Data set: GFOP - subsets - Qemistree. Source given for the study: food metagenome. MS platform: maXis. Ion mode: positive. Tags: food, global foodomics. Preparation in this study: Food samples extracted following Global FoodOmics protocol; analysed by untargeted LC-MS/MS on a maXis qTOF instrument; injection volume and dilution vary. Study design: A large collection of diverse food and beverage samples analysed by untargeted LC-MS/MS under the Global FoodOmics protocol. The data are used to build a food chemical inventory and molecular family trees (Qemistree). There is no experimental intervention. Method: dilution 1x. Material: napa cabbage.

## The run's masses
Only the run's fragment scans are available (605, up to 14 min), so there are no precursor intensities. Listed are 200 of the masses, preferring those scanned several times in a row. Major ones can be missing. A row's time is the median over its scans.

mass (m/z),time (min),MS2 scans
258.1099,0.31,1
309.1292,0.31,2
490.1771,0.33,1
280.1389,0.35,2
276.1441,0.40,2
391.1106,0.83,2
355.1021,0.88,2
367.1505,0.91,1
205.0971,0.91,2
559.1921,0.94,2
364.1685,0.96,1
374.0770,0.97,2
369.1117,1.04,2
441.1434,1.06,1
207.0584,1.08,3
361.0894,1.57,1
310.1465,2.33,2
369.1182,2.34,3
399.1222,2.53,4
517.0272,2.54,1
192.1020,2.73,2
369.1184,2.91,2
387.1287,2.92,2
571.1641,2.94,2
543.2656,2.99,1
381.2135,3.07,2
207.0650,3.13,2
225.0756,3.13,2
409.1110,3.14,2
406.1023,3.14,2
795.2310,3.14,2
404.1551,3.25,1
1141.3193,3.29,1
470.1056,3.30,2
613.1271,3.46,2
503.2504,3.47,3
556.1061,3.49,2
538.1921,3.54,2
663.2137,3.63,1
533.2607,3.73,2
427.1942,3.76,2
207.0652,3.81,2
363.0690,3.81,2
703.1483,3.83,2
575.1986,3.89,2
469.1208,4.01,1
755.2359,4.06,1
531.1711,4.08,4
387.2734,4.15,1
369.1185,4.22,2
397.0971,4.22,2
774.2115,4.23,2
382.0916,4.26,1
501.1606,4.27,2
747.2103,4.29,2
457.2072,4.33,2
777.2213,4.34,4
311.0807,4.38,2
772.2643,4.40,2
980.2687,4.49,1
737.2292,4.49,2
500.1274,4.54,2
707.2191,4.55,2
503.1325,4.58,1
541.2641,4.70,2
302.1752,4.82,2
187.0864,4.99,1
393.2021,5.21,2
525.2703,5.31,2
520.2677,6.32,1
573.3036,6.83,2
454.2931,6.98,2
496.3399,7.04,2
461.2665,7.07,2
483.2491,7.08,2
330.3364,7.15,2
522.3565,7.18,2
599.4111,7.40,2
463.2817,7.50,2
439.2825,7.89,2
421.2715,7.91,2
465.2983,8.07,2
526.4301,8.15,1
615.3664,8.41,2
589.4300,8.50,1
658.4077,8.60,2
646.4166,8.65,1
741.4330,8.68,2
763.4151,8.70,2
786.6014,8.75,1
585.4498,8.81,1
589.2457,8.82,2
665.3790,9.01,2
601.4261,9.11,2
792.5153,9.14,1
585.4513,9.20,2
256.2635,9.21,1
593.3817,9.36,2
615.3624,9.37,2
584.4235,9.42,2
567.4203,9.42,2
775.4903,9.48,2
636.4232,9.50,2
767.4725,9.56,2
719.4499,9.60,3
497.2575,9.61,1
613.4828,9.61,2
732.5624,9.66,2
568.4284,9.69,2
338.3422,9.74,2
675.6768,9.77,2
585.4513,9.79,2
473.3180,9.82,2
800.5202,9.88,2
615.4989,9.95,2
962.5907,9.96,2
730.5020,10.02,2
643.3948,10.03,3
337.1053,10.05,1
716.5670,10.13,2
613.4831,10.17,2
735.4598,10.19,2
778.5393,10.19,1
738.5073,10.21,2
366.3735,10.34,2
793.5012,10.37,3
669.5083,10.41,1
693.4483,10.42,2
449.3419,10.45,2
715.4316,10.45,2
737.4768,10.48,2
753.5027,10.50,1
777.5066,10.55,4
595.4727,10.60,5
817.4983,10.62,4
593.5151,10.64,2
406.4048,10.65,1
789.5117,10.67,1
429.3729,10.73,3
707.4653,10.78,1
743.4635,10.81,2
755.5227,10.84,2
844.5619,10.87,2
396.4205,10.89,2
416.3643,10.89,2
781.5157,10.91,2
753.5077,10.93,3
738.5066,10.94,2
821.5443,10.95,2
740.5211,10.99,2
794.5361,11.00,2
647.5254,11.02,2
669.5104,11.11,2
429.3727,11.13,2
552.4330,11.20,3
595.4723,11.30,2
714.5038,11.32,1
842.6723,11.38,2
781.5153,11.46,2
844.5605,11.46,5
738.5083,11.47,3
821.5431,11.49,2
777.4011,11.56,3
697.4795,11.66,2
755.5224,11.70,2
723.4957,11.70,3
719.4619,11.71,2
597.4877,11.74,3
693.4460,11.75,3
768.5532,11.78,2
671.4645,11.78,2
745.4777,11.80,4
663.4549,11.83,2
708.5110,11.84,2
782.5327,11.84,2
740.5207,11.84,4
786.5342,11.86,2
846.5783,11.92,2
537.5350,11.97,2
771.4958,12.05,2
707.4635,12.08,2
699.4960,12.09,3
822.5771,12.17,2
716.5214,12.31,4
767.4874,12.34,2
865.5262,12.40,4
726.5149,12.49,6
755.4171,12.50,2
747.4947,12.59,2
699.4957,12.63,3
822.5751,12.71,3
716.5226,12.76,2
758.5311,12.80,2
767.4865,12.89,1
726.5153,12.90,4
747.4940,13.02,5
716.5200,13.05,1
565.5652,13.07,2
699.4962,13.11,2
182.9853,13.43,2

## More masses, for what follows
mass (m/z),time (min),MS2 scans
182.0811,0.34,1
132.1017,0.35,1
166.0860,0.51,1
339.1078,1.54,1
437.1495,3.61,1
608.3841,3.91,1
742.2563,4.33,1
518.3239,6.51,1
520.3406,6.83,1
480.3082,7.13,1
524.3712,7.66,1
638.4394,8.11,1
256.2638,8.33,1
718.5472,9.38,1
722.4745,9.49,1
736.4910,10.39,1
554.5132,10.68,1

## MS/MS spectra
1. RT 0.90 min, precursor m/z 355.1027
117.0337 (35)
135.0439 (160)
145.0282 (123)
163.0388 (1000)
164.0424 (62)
[M+H]+, C16H18O9, C(=O)(C=Cc1ccc(O)c(O)c1)OC1CC(O)(C(=O)O)CC(O)C1O, Chlorogenic Acid [level 2] The spectrum does not separate it from Cryptochlorogenic acid (O=C(C=Cc1ccc(O)c(O)c1)OC1C(O)CC(O)(C(=O)O)CC1O).
Peaks: 163.0388 C9H7O3+; 145.0282 C9H5O2+; 135.0439 C8H7O2+; 117.0337 C8H5O+

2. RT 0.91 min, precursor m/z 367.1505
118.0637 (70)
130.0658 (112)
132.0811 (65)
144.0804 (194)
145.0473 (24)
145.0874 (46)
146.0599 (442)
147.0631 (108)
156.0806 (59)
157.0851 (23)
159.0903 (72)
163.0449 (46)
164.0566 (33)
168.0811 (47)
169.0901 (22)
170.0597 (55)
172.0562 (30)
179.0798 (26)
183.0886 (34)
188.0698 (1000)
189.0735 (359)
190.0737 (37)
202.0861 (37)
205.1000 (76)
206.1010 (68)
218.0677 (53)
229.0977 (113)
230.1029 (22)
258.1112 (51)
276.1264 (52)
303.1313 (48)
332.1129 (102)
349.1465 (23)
[M+H]+ of C17H22N2O7; best candidate, uncertain: 1-beta-D-Glucopyranosyl-L-tryptophan, NC(Cc1cn(C2OC(CO)C(O)C(O)C2O)c2ccccc12)C(=O)O. Class: Nucleoside and nucleotide analogues.
Peaks: 332.1129 C17H18NO6+ loss of H2O + NH3; 258.1112 C15H16NO3+; 229.0977 C13H13N2O2+; 205.1000 C16H13+; 188.0698 C11H10NO2+; 170.0597 C11H8NO+; 168.0811 C12H10N+; 156.0806 C11H10N+; 146.0599 C9H8NO+; 144.0804 C10H10N+; 132.0811 C9H10N+; 130.0658 C9H8N+
Chance of each structure for C17H22N2O7 [M+H]+: 1-beta-D-Glucopyranosyl-L-tryptophan, NC(Cc1cn(C2OC(CO)C(O)C(O)C2O)c2ccccc12)C(=O)O, p=69%; Tryptophan 2-C-mannoside, NC(Cc1c(C2OC(CO)C(O)C(O)C2O)[nH]c2ccccc12)C(=O)O, p=9%; not listed, p=22%

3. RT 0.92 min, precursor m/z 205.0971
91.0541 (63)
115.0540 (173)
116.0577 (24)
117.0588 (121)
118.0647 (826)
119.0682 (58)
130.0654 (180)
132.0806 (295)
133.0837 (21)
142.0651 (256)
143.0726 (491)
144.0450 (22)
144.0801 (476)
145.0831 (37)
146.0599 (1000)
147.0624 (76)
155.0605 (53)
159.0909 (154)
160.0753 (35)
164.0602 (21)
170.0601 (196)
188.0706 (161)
Level 2: Tryptophan | C11H12N2O2 | [M+H]+ | NC(Cc1c[nH]c2ccccc12)C(=O)O. Compound class: Indoles and derivatives.
Peaks: 188.0706 C11H10NO2+ loss of NH3; 170.0601 C11H8NO+ loss of H2O + NH3; 159.0909 C10H11N2+ tryptophan immonium; 146.0599 C9H8NO+ loss of C2H5NO; 144.0801 C10H10N+ loss of CH3NO2; 143.0726 C10H9N+•; 142.0651 C10H8N+ loss of CH5NO2; 132.0806 C9H10N+ from *Cc1c[nH]c2ccccc12; 130.0654 C9H8N+ indolylmethyl (quinolinium); 118.0647 C8H8N+ from *c1c[nH]c2ccccc12; 115.0540 C9H7+ loss of C2H6N2O2; 91.0541 C7H7+

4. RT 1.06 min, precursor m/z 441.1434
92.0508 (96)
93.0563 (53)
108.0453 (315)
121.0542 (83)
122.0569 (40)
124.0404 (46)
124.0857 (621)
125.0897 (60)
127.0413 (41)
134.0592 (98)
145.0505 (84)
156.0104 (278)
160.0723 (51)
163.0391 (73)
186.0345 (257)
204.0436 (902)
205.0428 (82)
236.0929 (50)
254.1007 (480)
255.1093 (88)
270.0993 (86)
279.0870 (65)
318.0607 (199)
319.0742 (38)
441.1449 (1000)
[M+H]+ of C18H24N4O7S, probably Cc1cc(C)nc(NS(=O)(=O)c2ccc(NC3OC(CO)C(O)C(O)C3O)cc2)n1. Class: Benzene and substituted derivatives.
Peaks: 441.1449 precursor; 319.0742 C15H15N2O4S+; 318.0607 C15H12NO7+; 255.1093 C10H15N4O4+; 205.0428 C10H9N2OS+; 163.0391 C9H7O3+; 160.0723 C5H10N3O3+; 156.0104 C6H6NO2S+; 145.0505 C7H5N4+; 134.0592 C8H8NO+
Chance of each structure for C18H24N4O7S [M+H]+: Cc1cc(C)nc(NS(=O)(=O)c2ccc(NC3OC(CO)C(O)C(O)C3O)cc2)n1, p=73%; not listed, p=27%

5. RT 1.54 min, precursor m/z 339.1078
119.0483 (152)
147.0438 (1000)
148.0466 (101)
Tentatively 4-P-Coumaroylquinic acid, O=C(C=Cc1ccc(O)cc1)OC1C(O)CC(O)(C(=O)O)CC1O or a related isomer (C16H18O8, [M+H]+).
Peaks: 147.0438 C9H7O2+; 119.0483 C8H7O+

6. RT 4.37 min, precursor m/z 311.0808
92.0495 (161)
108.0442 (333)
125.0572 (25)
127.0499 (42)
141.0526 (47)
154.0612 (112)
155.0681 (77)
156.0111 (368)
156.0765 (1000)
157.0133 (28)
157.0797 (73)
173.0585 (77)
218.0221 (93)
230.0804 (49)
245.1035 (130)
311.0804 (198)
[M+H]+ of C12H14N4O4S, probably Sulfadimethoxine, COc1cc(NS(=O)(=O)c2ccc(N)cc2)nc(OC)n1. Class: Benzene and substituted derivatives.
Peaks: 311.0804 precursor; 245.1035 C12H13N4O2+ loss of H2O2S; 218.0221 C6H8N3O4S+ from *S(=O)(=O)Nc1cc(OC)nc(OC)n1; 156.0765 C6H10N3O2+ from *Nc1cc(OC)nc(OC)n1; 156.0111 C6H6NO2S+ from *S(=O)(=O)c1ccc(N)cc1; 154.0612 C6H8N3O2+ from *Nc1cc(OC)nc(OC)n1; 127.0499 C5H7N2O2+; 108.0442 C6H6NO+; 92.0495 C6H6N+ from *c1ccc(N)cc1
Chance of each structure for C12H14N4O4S [M+H]+: Sulfadimethoxine, COc1cc(NS(=O)(=O)c2ccc(N)cc2)nc(OC)n1, p=79%; sulphamoprine, COc1cc(OC)nc(NS(=O)(=O)c2ccc(N)cc2)n1, p=9%; Sulfadoxine, COc1ncnc(NS(=O)(=O)c2ccc(N)cc2)c1OC, p=5%; not listed, p=7%

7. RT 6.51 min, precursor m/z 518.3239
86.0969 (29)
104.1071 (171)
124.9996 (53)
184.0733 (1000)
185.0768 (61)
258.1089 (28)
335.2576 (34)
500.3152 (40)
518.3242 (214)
LPC 18:3, C26H48NO7P, [M+H]+; lysophosphatidylcholine by its class-specific fragments.
Peaks: 518.3242 precursor; 500.3152 C26H47NO6P+ loss of H2O; 184.0733 C5H15NO4P+; 124.9996 C2H6O4P+; 104.1071 C5H14NO+

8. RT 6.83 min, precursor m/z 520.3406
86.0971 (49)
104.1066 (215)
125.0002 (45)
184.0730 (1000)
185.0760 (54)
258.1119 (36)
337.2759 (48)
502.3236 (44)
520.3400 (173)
Level 3: LPC 18:2 | C26H50NO7P | [M+H]+. The chain is known only by its carbons and double bonds.
Peaks: 520.3400 precursor; 184.0730 C5H15NO4P+; 125.0002 C2H6O4P+; 104.1066 C5H14NO+; 86.0971 C5H12N+

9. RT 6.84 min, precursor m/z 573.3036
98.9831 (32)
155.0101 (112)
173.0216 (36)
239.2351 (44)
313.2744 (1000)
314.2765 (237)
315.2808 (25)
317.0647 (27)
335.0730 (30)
Likely the lipid LPI 16:0 (C25H49O12P, [M+H]+).
Peaks: 313.2744 C19H37O3+; 155.0101 C3H8O5P+

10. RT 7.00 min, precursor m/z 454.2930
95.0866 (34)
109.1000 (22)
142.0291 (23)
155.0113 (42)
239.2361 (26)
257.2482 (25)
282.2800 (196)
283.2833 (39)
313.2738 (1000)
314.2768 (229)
Level 3: LPE 16:0 | C21H44NO7P | [M+H]+.
Peaks: 313.2738 C19H37O3+; 282.2800 C18H36NO+

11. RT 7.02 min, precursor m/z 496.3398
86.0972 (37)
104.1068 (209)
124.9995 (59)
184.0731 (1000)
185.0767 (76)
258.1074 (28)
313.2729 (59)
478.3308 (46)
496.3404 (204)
Level 3: LPC 16:0 | C24H50NO7P | [M+H]+. Branching and the place of the chain on the backbone are not determined.
Peaks: 496.3404 precursor; 478.3308 C24H49NO6P+ loss of H2O; 313.2729 C19H37O3+; 184.0731 C5H15NO4P+; 124.9995 C2H6O4P+; 104.1068 C5H14NO+

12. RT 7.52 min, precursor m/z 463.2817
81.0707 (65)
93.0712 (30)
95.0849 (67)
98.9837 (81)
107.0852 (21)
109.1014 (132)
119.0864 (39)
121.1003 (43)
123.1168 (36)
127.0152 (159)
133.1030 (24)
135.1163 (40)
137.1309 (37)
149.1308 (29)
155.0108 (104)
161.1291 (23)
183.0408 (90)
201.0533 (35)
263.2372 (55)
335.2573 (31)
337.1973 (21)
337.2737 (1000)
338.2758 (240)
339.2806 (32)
Tentatively CCCCCC=CCC=CCCCCCCCC(=O)OCC(O)COP(=O)(O)OCC or a related isomer (C23H43O7P, [M+H]+). Class: Glycerophospholipids.
Peaks: 337.2737 C21H37O3+; 263.2372 C18H31O+; 183.0408 C5H12O5P+; 155.0108 C3H8O5P+; 127.0152 C2H8O4P+; 121.1003 C9H13+; 109.1014 C8H13+; 98.9837 H4O4P+; 95.0849 C7H11+; 81.0707 C6H9+
Chance of each structure for C23H43O7P [M+H]+: CCCCCC=CCC=CCCCCCCCC(=O)OCC(O)COP(=O)(O)OCC, p=41%; CCCCCC=CCC=CCCCCCCCC(=O)OC(CO)COP(=O)(O)OCC (in silico), p=5%; not listed, p=54%

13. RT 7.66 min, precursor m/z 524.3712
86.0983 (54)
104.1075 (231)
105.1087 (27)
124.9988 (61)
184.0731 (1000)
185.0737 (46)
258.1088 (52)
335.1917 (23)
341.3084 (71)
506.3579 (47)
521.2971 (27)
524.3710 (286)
[M+H]+ of LPC 18:0, C26H54NO7P (rule-based lipid annotation). Branching and the place of the chain on the backbone are not determined.
Peaks: 524.3710 precursor; 506.3579 C26H53NO6P+ loss of H2O; 258.1088 C8H21NO6P+; 184.0731 C5H15NO4P+; 124.9988 C2H6O4P+; 104.1075 C5H14NO+

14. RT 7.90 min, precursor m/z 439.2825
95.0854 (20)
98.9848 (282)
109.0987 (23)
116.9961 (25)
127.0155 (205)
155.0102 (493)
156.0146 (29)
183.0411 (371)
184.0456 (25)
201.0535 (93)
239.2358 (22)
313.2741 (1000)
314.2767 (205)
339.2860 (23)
Tentatively CCCCCCCCCCCCCCCC(=O)OCC(O)COP(=O)(O)OCC or a related isomer (C21H43O7P, [M+H]+).
Peaks: 313.2741 C19H37O3+; 183.0411 C5H12O5P+; 155.0102 C3H8O5P+; 127.0155 C2H8O4P+; 98.9848 H4O4P+

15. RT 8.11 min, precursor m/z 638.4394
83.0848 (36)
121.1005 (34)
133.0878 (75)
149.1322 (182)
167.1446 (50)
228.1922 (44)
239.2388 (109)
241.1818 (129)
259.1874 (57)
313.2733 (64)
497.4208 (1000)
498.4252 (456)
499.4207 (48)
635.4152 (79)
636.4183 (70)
Tentatively the lipid PE 27:0;O (C32H64NO9P, [M+H]+).
Peaks: 497.4208 C30H57O5+; 313.2733 C19H37O3+; 241.1818 C17H23N+•; 149.1322 C11H17+

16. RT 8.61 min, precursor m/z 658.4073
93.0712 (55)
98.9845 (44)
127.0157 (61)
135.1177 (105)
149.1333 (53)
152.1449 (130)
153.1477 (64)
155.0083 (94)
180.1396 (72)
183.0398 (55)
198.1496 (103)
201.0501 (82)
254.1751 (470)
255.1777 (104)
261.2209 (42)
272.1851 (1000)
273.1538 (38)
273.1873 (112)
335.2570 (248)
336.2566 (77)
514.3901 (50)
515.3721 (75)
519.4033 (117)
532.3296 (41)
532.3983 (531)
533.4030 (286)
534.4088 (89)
Tentatively the lipid PE 27:1;O (C32H62NO9P, [M+Na]+). Another ion of the same compound would help confirm this.
Peaks: 532.3983 C30H55NNaO5+; 519.4033 C30H56NaO5+; 335.2570 C21H35O3+; 272.1851 C14H26NO4+; 261.2209 C18H29O+; 254.1751 C14H24NO3+; 198.1496 C11H20NO2+; 149.1333 C11H17+

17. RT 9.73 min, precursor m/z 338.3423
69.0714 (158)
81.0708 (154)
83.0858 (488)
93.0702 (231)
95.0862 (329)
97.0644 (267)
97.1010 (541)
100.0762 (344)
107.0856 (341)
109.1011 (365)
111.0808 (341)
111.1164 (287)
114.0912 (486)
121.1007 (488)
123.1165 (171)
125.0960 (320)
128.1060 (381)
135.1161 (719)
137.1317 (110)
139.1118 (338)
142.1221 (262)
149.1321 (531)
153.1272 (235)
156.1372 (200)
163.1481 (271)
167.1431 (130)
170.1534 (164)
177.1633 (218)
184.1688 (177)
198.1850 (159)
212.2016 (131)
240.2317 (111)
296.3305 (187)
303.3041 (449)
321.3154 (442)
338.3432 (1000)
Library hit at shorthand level: FA 22:1 amide | C22H43NO | [M+H]+. Compound class: fatty acid amide.
Peaks: 338.3432 precursor; 321.3154 C22H41O+ loss of NH3; 303.3041 C22H39+ loss of H2O + NH3; 240.2317 C15H30NO+ loss of C7H14; 212.2016 C13H26NO+; 198.1850 C12H24NO+; 184.1688 C11H22NO+; 177.1633 C13H21+; 170.1534 C10H20NO+; 163.1481 C12H19+; 156.1372 C9H18NO+; 153.1272 C10H17O+; 149.1321 C11H17+; 142.1221 C8H16NO+; 139.1118 C9H15O+; 137.1317 C10H17+; 135.1161 C10H15+; 128.1060 C7H14NO+; 125.0960 C8H13O+; 123.1165 C9H15+; 121.1007 C9H13+; 114.0912 C6H12NO+; 111.1164 C8H15+; 111.0808 C7H11O+; 109.1011 C8H13+; 107.0856 C8H11+; 100.0762 C5H10NO+; 97.1010 C7H13+; 97.0644 C6H9O+; 95.0862 C7H11+; 93.0702 C7H9+; 83.0858 C6H11+

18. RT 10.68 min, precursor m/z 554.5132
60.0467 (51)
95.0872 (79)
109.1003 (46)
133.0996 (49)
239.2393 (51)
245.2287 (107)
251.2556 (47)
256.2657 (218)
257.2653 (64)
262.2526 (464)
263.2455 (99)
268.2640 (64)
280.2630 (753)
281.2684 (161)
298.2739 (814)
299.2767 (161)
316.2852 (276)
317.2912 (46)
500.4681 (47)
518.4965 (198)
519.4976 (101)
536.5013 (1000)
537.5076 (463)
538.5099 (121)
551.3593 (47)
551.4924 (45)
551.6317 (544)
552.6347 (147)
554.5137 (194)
Tentatively the lipid Cer 34:1;O3 (C34H67NO4, [M+H]+).
Peaks: 554.5137 precursor; 536.5013 C34H66NO3+ loss of H2O; 500.4681 C30H62NO4+ loss of C4H6; 316.2852 C18H38NO3+; 298.2739 C18H36NO2+; 280.2630 C18H34NO+; 268.2640 C17H34NO+; 262.2526 C18H32N+; 109.1003 C8H13+

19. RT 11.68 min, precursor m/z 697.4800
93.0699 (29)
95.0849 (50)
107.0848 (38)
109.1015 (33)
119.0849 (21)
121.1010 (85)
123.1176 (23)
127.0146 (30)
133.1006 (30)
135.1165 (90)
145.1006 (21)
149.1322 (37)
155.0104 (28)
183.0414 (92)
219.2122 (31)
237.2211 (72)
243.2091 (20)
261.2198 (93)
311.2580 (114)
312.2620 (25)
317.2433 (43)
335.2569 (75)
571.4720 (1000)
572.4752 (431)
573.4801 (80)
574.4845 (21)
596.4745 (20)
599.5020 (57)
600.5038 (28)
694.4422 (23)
Tentatively CCC=CCC=CCC=CCCCCCCCC(=O)OC(COC(=O)CCCCCCCC=CCCCCCC)COP(=O)(O)OCC or a related isomer (C39H69O8P, [M+H]+). Class: Glycerophospholipids.
Peaks: 599.5020 C39H67O4+ loss of H3PO4; 571.4720 C37H63O4+; 335.2569 C21H35O3+; 311.2580 C19H35O3+; 261.2198 C18H29O+; 237.2211 C16H29O+; 183.0414 C5H12O5P+; 135.1165 C10H15+; 121.1010 C9H13+; 95.0849 C7H11+
Chance of each structure for C39H69O8P [M+H]+: CCC=CCC=CCC=CCCCCCCCC(=O)OC(COC(=O)CCCCCCCC=CCCCCCC)COP(=O)(O)OCC, p=22%; CCC=CCC=CCC=CCCCCCCCC(=O)OCC(COP(=O)(O)OCC)OC(=O)CCCCCCCC=CCCCCCC (in silico), p=5%; not listed, p=73%

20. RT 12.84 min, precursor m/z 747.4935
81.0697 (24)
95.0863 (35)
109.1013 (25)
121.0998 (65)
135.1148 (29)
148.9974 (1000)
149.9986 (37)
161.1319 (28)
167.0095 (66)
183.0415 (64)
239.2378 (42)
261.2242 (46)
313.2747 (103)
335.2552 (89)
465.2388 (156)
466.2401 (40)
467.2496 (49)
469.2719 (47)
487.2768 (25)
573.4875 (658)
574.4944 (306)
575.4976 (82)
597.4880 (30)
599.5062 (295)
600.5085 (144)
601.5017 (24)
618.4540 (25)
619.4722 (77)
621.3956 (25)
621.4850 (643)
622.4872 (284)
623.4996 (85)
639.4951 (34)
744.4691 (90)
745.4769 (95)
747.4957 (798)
[M+Na]+ of C41H73O8P: CCCCCC=CCC=CCCCCCCCC(=O)OCC(COP(=O)(O)OCC)OC(=O)CCCCCCCC=CCC=CCCCCC, or an isomer much like it. Class: Glycerophospholipids.
Peaks: 747.4957 precursor; 623.4996 C39H68NaO4+; 469.2719 C25H42O6P+; 335.2552 C19H36NaO3+; 313.2747 C19H37O3+; 239.2378 C16H31O+; 148.9974 C2H7NaO4P+
Chance of each structure for C41H73O8P [M+Na]+: CCCCCC=CCC=CCCCCCCCC(=O)OCC(COP(=O)(O)OCC)OC(=O)CCCCCCCC=CCC=CCCCCC, p=18%; CCCCCC=CCC=CCC=CCC=CCCCC(=O)OC(COC(=O)CCCCCCCCCCCCCCC)COP(=O)(O)OCC, p=12%; CCC=CCC=CCC=CCC=CCCC(=O)OC(COC(=O)CCCCCCCCCCCCCCCCCCC)COP(=O)(O)OCC, p=6%; not listed, p=64%

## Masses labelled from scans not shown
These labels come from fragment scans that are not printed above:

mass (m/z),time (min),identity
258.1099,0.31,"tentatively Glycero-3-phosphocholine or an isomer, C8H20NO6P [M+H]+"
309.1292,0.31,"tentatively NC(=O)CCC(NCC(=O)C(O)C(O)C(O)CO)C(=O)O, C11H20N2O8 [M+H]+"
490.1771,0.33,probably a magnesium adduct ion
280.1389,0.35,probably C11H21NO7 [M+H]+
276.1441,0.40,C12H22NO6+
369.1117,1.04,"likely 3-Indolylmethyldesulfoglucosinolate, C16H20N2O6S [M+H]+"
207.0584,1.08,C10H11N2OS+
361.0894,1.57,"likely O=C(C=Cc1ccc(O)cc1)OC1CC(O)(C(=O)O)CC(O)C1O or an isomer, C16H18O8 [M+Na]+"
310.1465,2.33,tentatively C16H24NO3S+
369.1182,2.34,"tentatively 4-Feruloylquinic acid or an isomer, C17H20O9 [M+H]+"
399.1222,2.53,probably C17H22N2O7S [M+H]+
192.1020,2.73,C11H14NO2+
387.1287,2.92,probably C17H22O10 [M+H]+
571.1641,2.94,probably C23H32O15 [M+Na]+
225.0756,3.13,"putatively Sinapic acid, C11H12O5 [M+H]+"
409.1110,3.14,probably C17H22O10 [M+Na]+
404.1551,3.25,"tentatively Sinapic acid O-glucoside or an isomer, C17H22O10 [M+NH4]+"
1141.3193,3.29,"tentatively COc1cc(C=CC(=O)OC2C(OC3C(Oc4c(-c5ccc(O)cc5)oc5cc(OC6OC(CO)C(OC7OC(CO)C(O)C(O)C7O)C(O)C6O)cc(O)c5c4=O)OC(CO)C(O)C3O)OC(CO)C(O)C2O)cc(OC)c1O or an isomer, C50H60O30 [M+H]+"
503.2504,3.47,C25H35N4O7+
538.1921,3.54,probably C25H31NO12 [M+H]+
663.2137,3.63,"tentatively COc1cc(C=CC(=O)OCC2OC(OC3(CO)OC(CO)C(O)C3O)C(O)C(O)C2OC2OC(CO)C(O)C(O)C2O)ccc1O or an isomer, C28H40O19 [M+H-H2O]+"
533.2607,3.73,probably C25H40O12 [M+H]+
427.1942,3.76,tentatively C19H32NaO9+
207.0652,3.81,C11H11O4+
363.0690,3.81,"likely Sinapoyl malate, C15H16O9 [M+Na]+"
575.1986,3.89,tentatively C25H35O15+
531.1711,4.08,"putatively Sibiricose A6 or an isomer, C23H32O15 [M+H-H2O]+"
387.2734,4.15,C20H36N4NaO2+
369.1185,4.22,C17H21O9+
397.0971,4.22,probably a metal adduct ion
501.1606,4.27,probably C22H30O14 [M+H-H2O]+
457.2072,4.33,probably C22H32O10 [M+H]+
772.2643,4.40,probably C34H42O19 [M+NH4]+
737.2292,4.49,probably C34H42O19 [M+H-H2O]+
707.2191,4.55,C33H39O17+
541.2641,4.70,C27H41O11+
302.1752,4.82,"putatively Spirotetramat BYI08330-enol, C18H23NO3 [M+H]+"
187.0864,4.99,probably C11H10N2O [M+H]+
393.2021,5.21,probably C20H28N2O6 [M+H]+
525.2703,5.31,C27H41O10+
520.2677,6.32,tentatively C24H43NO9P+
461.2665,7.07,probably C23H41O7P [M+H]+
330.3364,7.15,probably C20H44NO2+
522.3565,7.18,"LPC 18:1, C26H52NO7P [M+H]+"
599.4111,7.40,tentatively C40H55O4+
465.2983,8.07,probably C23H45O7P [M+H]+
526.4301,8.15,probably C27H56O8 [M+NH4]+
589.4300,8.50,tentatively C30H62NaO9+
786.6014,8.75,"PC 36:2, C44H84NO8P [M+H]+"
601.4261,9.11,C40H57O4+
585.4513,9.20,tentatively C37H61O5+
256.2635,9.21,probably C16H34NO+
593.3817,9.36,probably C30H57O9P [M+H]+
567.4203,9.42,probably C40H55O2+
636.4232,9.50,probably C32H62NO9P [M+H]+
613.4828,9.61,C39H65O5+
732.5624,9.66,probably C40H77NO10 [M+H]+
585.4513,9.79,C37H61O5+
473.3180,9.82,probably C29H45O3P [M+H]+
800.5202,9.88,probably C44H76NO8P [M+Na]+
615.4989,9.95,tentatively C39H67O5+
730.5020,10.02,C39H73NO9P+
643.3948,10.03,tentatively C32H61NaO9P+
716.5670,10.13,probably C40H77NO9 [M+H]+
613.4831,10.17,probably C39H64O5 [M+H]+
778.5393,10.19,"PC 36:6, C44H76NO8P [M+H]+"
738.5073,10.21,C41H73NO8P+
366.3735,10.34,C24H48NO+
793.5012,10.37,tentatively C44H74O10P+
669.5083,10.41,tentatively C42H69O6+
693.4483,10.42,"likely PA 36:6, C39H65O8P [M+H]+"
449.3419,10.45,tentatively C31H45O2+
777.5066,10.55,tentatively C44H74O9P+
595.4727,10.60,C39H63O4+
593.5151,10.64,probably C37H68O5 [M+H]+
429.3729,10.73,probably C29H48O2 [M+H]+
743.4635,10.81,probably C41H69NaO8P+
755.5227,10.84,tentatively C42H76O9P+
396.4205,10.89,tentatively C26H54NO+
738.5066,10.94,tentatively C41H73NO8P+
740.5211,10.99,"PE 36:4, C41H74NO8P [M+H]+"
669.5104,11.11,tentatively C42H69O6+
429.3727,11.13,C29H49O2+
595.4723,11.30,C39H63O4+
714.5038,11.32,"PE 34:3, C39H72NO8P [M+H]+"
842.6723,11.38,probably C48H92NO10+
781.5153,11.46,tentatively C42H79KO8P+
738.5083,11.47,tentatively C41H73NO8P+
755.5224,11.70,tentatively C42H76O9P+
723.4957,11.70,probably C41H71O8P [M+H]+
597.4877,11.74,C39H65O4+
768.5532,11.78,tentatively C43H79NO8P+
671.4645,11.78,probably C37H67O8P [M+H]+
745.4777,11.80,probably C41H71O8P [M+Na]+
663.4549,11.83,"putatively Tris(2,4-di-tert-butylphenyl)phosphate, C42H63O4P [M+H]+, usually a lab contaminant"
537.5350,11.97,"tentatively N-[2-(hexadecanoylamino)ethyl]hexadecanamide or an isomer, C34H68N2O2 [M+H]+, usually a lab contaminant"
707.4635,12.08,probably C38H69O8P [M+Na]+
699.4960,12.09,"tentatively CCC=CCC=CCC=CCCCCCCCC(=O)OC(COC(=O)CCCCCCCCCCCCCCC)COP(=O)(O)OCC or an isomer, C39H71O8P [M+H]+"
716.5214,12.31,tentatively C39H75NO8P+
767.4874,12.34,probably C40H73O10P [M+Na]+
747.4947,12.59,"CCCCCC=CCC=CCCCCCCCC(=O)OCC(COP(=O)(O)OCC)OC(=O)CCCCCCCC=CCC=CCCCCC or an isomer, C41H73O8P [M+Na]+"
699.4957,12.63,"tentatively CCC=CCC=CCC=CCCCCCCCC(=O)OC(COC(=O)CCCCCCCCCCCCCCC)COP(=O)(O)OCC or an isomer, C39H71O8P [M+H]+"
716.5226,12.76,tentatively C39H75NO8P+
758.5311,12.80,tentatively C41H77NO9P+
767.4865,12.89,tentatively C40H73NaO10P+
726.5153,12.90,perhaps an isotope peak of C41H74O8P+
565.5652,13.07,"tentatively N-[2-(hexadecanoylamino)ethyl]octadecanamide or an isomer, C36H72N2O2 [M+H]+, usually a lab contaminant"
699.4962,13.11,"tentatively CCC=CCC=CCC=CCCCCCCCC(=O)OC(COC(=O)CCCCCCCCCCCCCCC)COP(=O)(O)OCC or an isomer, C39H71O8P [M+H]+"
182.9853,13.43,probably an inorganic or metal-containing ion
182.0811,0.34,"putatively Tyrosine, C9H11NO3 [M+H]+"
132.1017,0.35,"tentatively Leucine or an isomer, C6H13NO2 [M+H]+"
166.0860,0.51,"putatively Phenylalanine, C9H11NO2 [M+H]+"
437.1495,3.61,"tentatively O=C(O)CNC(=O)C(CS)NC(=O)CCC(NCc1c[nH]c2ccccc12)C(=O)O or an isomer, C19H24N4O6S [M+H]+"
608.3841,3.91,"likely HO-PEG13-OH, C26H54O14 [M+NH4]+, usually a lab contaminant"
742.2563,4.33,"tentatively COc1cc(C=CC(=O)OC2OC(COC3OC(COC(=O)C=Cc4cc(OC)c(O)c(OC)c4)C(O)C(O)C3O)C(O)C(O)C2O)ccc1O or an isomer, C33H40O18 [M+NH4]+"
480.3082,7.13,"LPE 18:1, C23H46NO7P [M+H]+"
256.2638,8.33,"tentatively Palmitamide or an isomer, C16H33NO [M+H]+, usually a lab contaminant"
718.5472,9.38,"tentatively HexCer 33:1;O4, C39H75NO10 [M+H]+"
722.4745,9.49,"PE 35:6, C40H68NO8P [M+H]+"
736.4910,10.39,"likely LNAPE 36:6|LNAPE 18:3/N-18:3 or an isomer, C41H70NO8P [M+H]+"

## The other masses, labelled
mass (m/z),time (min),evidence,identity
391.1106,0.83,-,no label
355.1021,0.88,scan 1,"putatively Chlorogenic Acid or an isomer, C16H18O9 [M+H]+"
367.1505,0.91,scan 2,"tentatively 1-beta-D-Glucopyranosyl-L-tryptophan, C17H22N2O7 [M+H]+"
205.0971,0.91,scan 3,"putatively Tryptophan, C11H12N2O2 [M+H]+"
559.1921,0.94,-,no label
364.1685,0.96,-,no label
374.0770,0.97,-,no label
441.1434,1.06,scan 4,"likely Cc1cc(C)nc(NS(=O)(=O)c2ccc(NC3OC(CO)C(O)C(O)C3O)cc2)n1, C18H24N4O7S [M+H]+"
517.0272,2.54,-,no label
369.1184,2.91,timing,probably [M+H-H2O]+ of the molecule that gives 387.1287 (C17H22O10)
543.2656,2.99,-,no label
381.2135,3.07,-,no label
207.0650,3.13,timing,probably [M+H-H2O]+ of the molecule that gives 225.0756 (putatively Sinapic acid)
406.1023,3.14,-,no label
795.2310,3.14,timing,probably [2M+Na]+ of the molecule that gives 409.1110 (C17H22O10)
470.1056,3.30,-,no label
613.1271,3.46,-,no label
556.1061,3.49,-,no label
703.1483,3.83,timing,probably [2M+Na]+ of the molecule that gives 363.0690 (likely Sinapoyl malate)
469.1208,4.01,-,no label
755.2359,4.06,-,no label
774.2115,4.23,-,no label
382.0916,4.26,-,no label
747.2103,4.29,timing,probably [M+Na]+ of the molecule that gives 742.2563 (C33H40O18)
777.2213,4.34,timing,probably [M+Na]+ of the molecule that gives 772.2643 (C34H42O19)
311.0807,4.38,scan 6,"likely Sulfadimethoxine, C12H14N4O4S [M+H]+, often an added standard"
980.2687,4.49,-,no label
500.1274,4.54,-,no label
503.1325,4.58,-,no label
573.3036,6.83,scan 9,"likely LPI 16:0, C25H49O12P [M+H]+"
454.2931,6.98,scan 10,"LPE 16:0, C21H44NO7P [M+H]+"
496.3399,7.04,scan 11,"LPC 16:0, C24H50NO7P [M+H]+"
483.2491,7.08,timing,probably [M+Na]+ of the molecule that gives 461.2665 (C23H41O7P)
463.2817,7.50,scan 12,"tentatively CCCCCC=CCC=CCCCCCCCC(=O)OCC(O)COP(=O)(O)OCC or an isomer, C23H43O7P [M+H]+"
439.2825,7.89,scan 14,"tentatively CCCCCCCCCCCCCCCC(=O)OCC(O)COP(=O)(O)OCC or an isomer, C21H43O7P [M+H]+"
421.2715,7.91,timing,probably [M+H-H2O]+ of the molecule that gives 439.2825 (tentatively CCCCCCCCCCCCCCCC(=O)OCC(O)COP(=O)(O)OCC or an isomer)
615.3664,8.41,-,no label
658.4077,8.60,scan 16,"tentatively PE 27:1;O, C32H62NO9P [M+Na]+"
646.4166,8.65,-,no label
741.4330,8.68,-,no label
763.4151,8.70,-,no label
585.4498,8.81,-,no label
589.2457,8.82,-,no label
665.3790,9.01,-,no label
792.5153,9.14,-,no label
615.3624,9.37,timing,probably [M+Na]+ of the molecule that gives 593.3817 (C30H57O9P)
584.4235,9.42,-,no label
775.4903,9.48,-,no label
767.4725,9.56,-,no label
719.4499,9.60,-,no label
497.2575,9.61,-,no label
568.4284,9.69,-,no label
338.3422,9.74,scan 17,"putatively FA 22:1 amide, C22H43NO [M+H]+, usually a lab contaminant"
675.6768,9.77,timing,"probably [2M+H]+ of the molecule that gives 338.3422 (putatively FA 22:1 amide), usually a lab contaminant"
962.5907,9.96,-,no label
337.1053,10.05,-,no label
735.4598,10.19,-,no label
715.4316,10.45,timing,probably [M+Na]+ of the molecule that gives 693.4483 (likely PA 36:6)
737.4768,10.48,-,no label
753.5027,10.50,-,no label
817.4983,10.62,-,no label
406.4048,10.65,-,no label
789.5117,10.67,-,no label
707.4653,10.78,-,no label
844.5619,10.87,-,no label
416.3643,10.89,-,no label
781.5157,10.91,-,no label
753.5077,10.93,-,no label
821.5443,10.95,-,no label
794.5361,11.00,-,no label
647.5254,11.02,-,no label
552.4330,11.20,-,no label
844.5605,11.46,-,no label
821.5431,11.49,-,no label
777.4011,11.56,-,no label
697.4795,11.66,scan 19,"tentatively CCC=CCC=CCC=CCCCCCCCC(=O)OC(COC(=O)CCCCCCCC=CCCCCCC)COP(=O)(O)OCC or an isomer, C39H69O8P [M+H]+"
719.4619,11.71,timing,probably [M+Na]+ of the molecule that gives 697.4795 (C39H69O8P)
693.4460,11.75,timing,probably [M+Na]+ of the molecule that gives 671.4645 (C37H67O8P)
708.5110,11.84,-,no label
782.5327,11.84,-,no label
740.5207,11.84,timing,probably [M+NH4]+ of the molecule that gives 745.4777 (C41H71O8P)
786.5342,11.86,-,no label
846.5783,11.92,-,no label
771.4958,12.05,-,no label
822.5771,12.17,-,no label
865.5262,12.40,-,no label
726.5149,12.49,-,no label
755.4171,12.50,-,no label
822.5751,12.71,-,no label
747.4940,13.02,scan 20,"CCCCCC=CCC=CCCCCCCCC(=O)OCC(COP(=O)(O)OCC)OC(=O)CCCCCCCC=CCC=CCCCCC or an isomer, C41H73O8P [M+Na]+"
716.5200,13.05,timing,probably [M+NH4]+ of the molecule that gives 699.4962 (C39H71O8P)
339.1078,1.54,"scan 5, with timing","tentatively 4-P-Coumaroylquinic acid or an isomer, C16H18O8 [M+H]+, though it may just be [M+H]+ of the molecule that gives 361.0894 (likely O=C(C=Cc1ccc(O)cc1)OC1CC(O)(C(=O)O)CC(O)C1O or an isomer)"
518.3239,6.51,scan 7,"LPC 18:3, C26H48NO7P [M+H]+"
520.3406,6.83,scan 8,"LPC 18:2, C26H50NO7P [M+H]+"
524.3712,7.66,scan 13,"LPC 18:0, C26H54NO7P [M+H]+"
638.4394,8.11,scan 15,"tentatively PE 27:0;O, C32H64NO9P [M+H]+"
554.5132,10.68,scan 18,"tentatively Cer 34:1;O3, C34H67NO4 [M+H]+"

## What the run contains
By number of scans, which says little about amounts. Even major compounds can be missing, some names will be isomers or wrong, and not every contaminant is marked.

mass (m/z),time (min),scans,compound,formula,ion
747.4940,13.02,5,CCCCCC=CCC=CCCCCCCCC(=O)OCC(COP(=O)(O)OCC)OC(=O)CCCCCCCC=CCC=CCCCCC or an isomer,C41H73O8P,[M+Na]+
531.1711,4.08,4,putatively Sibiricose A6 or an isomer,C23H32O15,[M+H-H2O]+
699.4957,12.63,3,tentatively CCC=CCC=CCC=CCCCCCCCC(=O)OC(COC(=O)CCCCCCCCCCCCCCC)COP(=O)(O)OCC or an isomer,C39H71O8P,[M+H]+
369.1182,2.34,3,tentatively 4-Feruloylquinic acid or an isomer,C17H20O9,[M+H]+
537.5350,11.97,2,"tentatively N-[2-(hexadecanoylamino)ethyl]hexadecanamide or an isomer, usually a lab contaminant",C34H68N2O2,[M+H]+
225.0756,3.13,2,putatively Sinapic acid,C11H12O5,[M+H]+
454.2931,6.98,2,LPE 16:0,C21H44NO7P,[M+H]+
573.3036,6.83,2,likely LPI 16:0,C25H49O12P,[M+H]+
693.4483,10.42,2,likely PA 36:6,C39H65O8P,[M+H]+
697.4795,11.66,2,tentatively CCC=CCC=CCC=CCCCCCCCC(=O)OC(COC(=O)CCCCCCCC=CCCCCCC)COP(=O)(O)OCC or an isomer,C39H69O8P,[M+H]+
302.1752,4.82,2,putatively Spirotetramat BYI08330-enol,C18H23NO3,[M+H]+
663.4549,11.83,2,"putatively Tris(2,4-di-tert-butylphenyl)phosphate, usually a lab contaminant",C42H63O4P,[M+H]+
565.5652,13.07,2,"tentatively N-[2-(hexadecanoylamino)ethyl]octadecanamide or an isomer, usually a lab contaminant",C36H72N2O2,[M+H]+
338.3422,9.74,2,"putatively FA 22:1 amide, usually a lab contaminant",C22H43NO,[M+H]+
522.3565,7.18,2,LPC 18:1,C26H52NO7P,[M+H]+
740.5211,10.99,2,PE 36:4,C41H74NO8P,[M+H]+
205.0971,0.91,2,putatively Tryptophan,C11H12N2O2,[M+H]+
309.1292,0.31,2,tentatively NC(=O)CCC(NCC(=O)C(O)C(O)C(O)CO)C(=O)O,C11H20N2O8,[M+H]+
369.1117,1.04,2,likely 3-Indolylmethyldesulfoglucosinolate,C16H20N2O6S,[M+H]+
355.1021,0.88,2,putatively Chlorogenic Acid or an isomer,C16H18O9,[M+H]+
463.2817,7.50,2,tentatively CCCCCC=CCC=CCCCCCCCC(=O)OCC(O)COP(=O)(O)OCC or an isomer,C23H43O7P,[M+H]+
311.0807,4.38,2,"likely Sulfadimethoxine, often an added standard",C12H14N4O4S,[M+H]+
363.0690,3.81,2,likely Sinapoyl malate,C15H16O9,[M+Na]+
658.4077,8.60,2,tentatively PE 27:1;O,C32H62NO9P,[M+Na]+
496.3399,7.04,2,LPC 16:0,C24H50NO7P,[M+H]+
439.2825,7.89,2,tentatively CCCCCCCCCCCCCCCC(=O)OCC(O)COP(=O)(O)OCC or an isomer,C21H43O7P,[M+H]+
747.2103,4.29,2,tentatively COc1cc(C=CC(=O)OC2OC(COC3OC(COC(=O)C=Cc4cc(OC)c(O)c(OC)c4)C(O)C(O)C3O)C(O)C(O)C2O)ccc1O or an isomer,C33H40O18,probably [M+Na]+
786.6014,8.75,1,PC 36:2,C44H84NO8P,[M+H]+
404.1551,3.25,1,tentatively Sinapic acid O-glucoside or an isomer,C17H22O10,[M+NH4]+
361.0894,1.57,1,likely O=C(C=Cc1ccc(O)cc1)OC1CC(O)(C(=O)O)CC(O)C1O or an isomer,C16H18O8,[M+Na]+
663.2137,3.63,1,tentatively COc1cc(C=CC(=O)OCC2OC(OC3(CO)OC(CO)C(O)C3O)C(O)C(O)C2OC2OC(CO)C(O)C(O)C2O)ccc1O or an isomer,C28H40O19,[M+H-H2O]+
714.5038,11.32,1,PE 34:3,C39H72NO8P,[M+H]+
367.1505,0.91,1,tentatively 1-beta-D-Glucopyranosyl-L-tryptophan,C17H22N2O7,[M+H]+
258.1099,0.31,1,tentatively Glycero-3-phosphocholine or an isomer,C8H20NO6P,[M+H]+
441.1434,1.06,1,likely Cc1cc(C)nc(NS(=O)(=O)c2ccc(NC3OC(CO)C(O)C(O)C3O)cc2)n1,C18H24N4O7S,[M+H]+
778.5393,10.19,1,PC 36:6,C44H76NO8P,[M+H]+
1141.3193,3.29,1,tentatively COc1cc(C=CC(=O)OC2C(OC3C(Oc4c(-c5ccc(O)cc5)oc5cc(OC6OC(CO)C(OC7OC(CO)C(O)C(O)C7O)C(O)C6O)cc(O)c5c4=O)OC(CO)C(O)C3O)OC(CO)C(O)C2O)cc(OC)c1O or an isomer,C50H60O30,[M+H]+
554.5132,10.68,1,tentatively Cer 34:1;O3,C34H67NO4,[M+H]+
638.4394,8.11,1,tentatively PE 27:0;O,C32H64NO9P,[M+H]+
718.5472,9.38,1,tentatively HexCer 33:1;O4,C39H75NO10,[M+H]+
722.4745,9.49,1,PE 35:6,C40H68NO8P,[M+H]+
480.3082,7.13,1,LPE 18:1,C23H46NO7P,[M+H]+
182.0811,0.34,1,putatively Tyrosine,C9H11NO3,[M+H]+
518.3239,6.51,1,LPC 18:3,C26H48NO7P,[M+H]+
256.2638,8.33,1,"tentatively Palmitamide or an isomer, usually a lab contaminant",C16H33NO,[M+H]+
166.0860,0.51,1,putatively Phenylalanine,C9H11NO2,[M+H]+
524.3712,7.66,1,LPC 18:0,C26H54NO7P,[M+H]+
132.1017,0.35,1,tentatively Leucine or an isomer,C6H13NO2,[M+H]+
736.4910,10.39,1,likely LNAPE 36:6|LNAPE 18:3/N-18:3 or an isomer,C41H70NO8P,[M+H]+
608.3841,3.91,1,"likely HO-PEG13-OH, usually a lab contaminant",C26H54O14,[M+NH4]+
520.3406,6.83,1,LPC 18:2,C26H50NO7P,[M+H]+
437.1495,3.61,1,tentatively O=C(O)CNC(=O)C(CS)NC(=O)CCC(NCc1c[nH]c2ccccc12)C(=O)O or an isomer,C19H24N4O6S,[M+H]+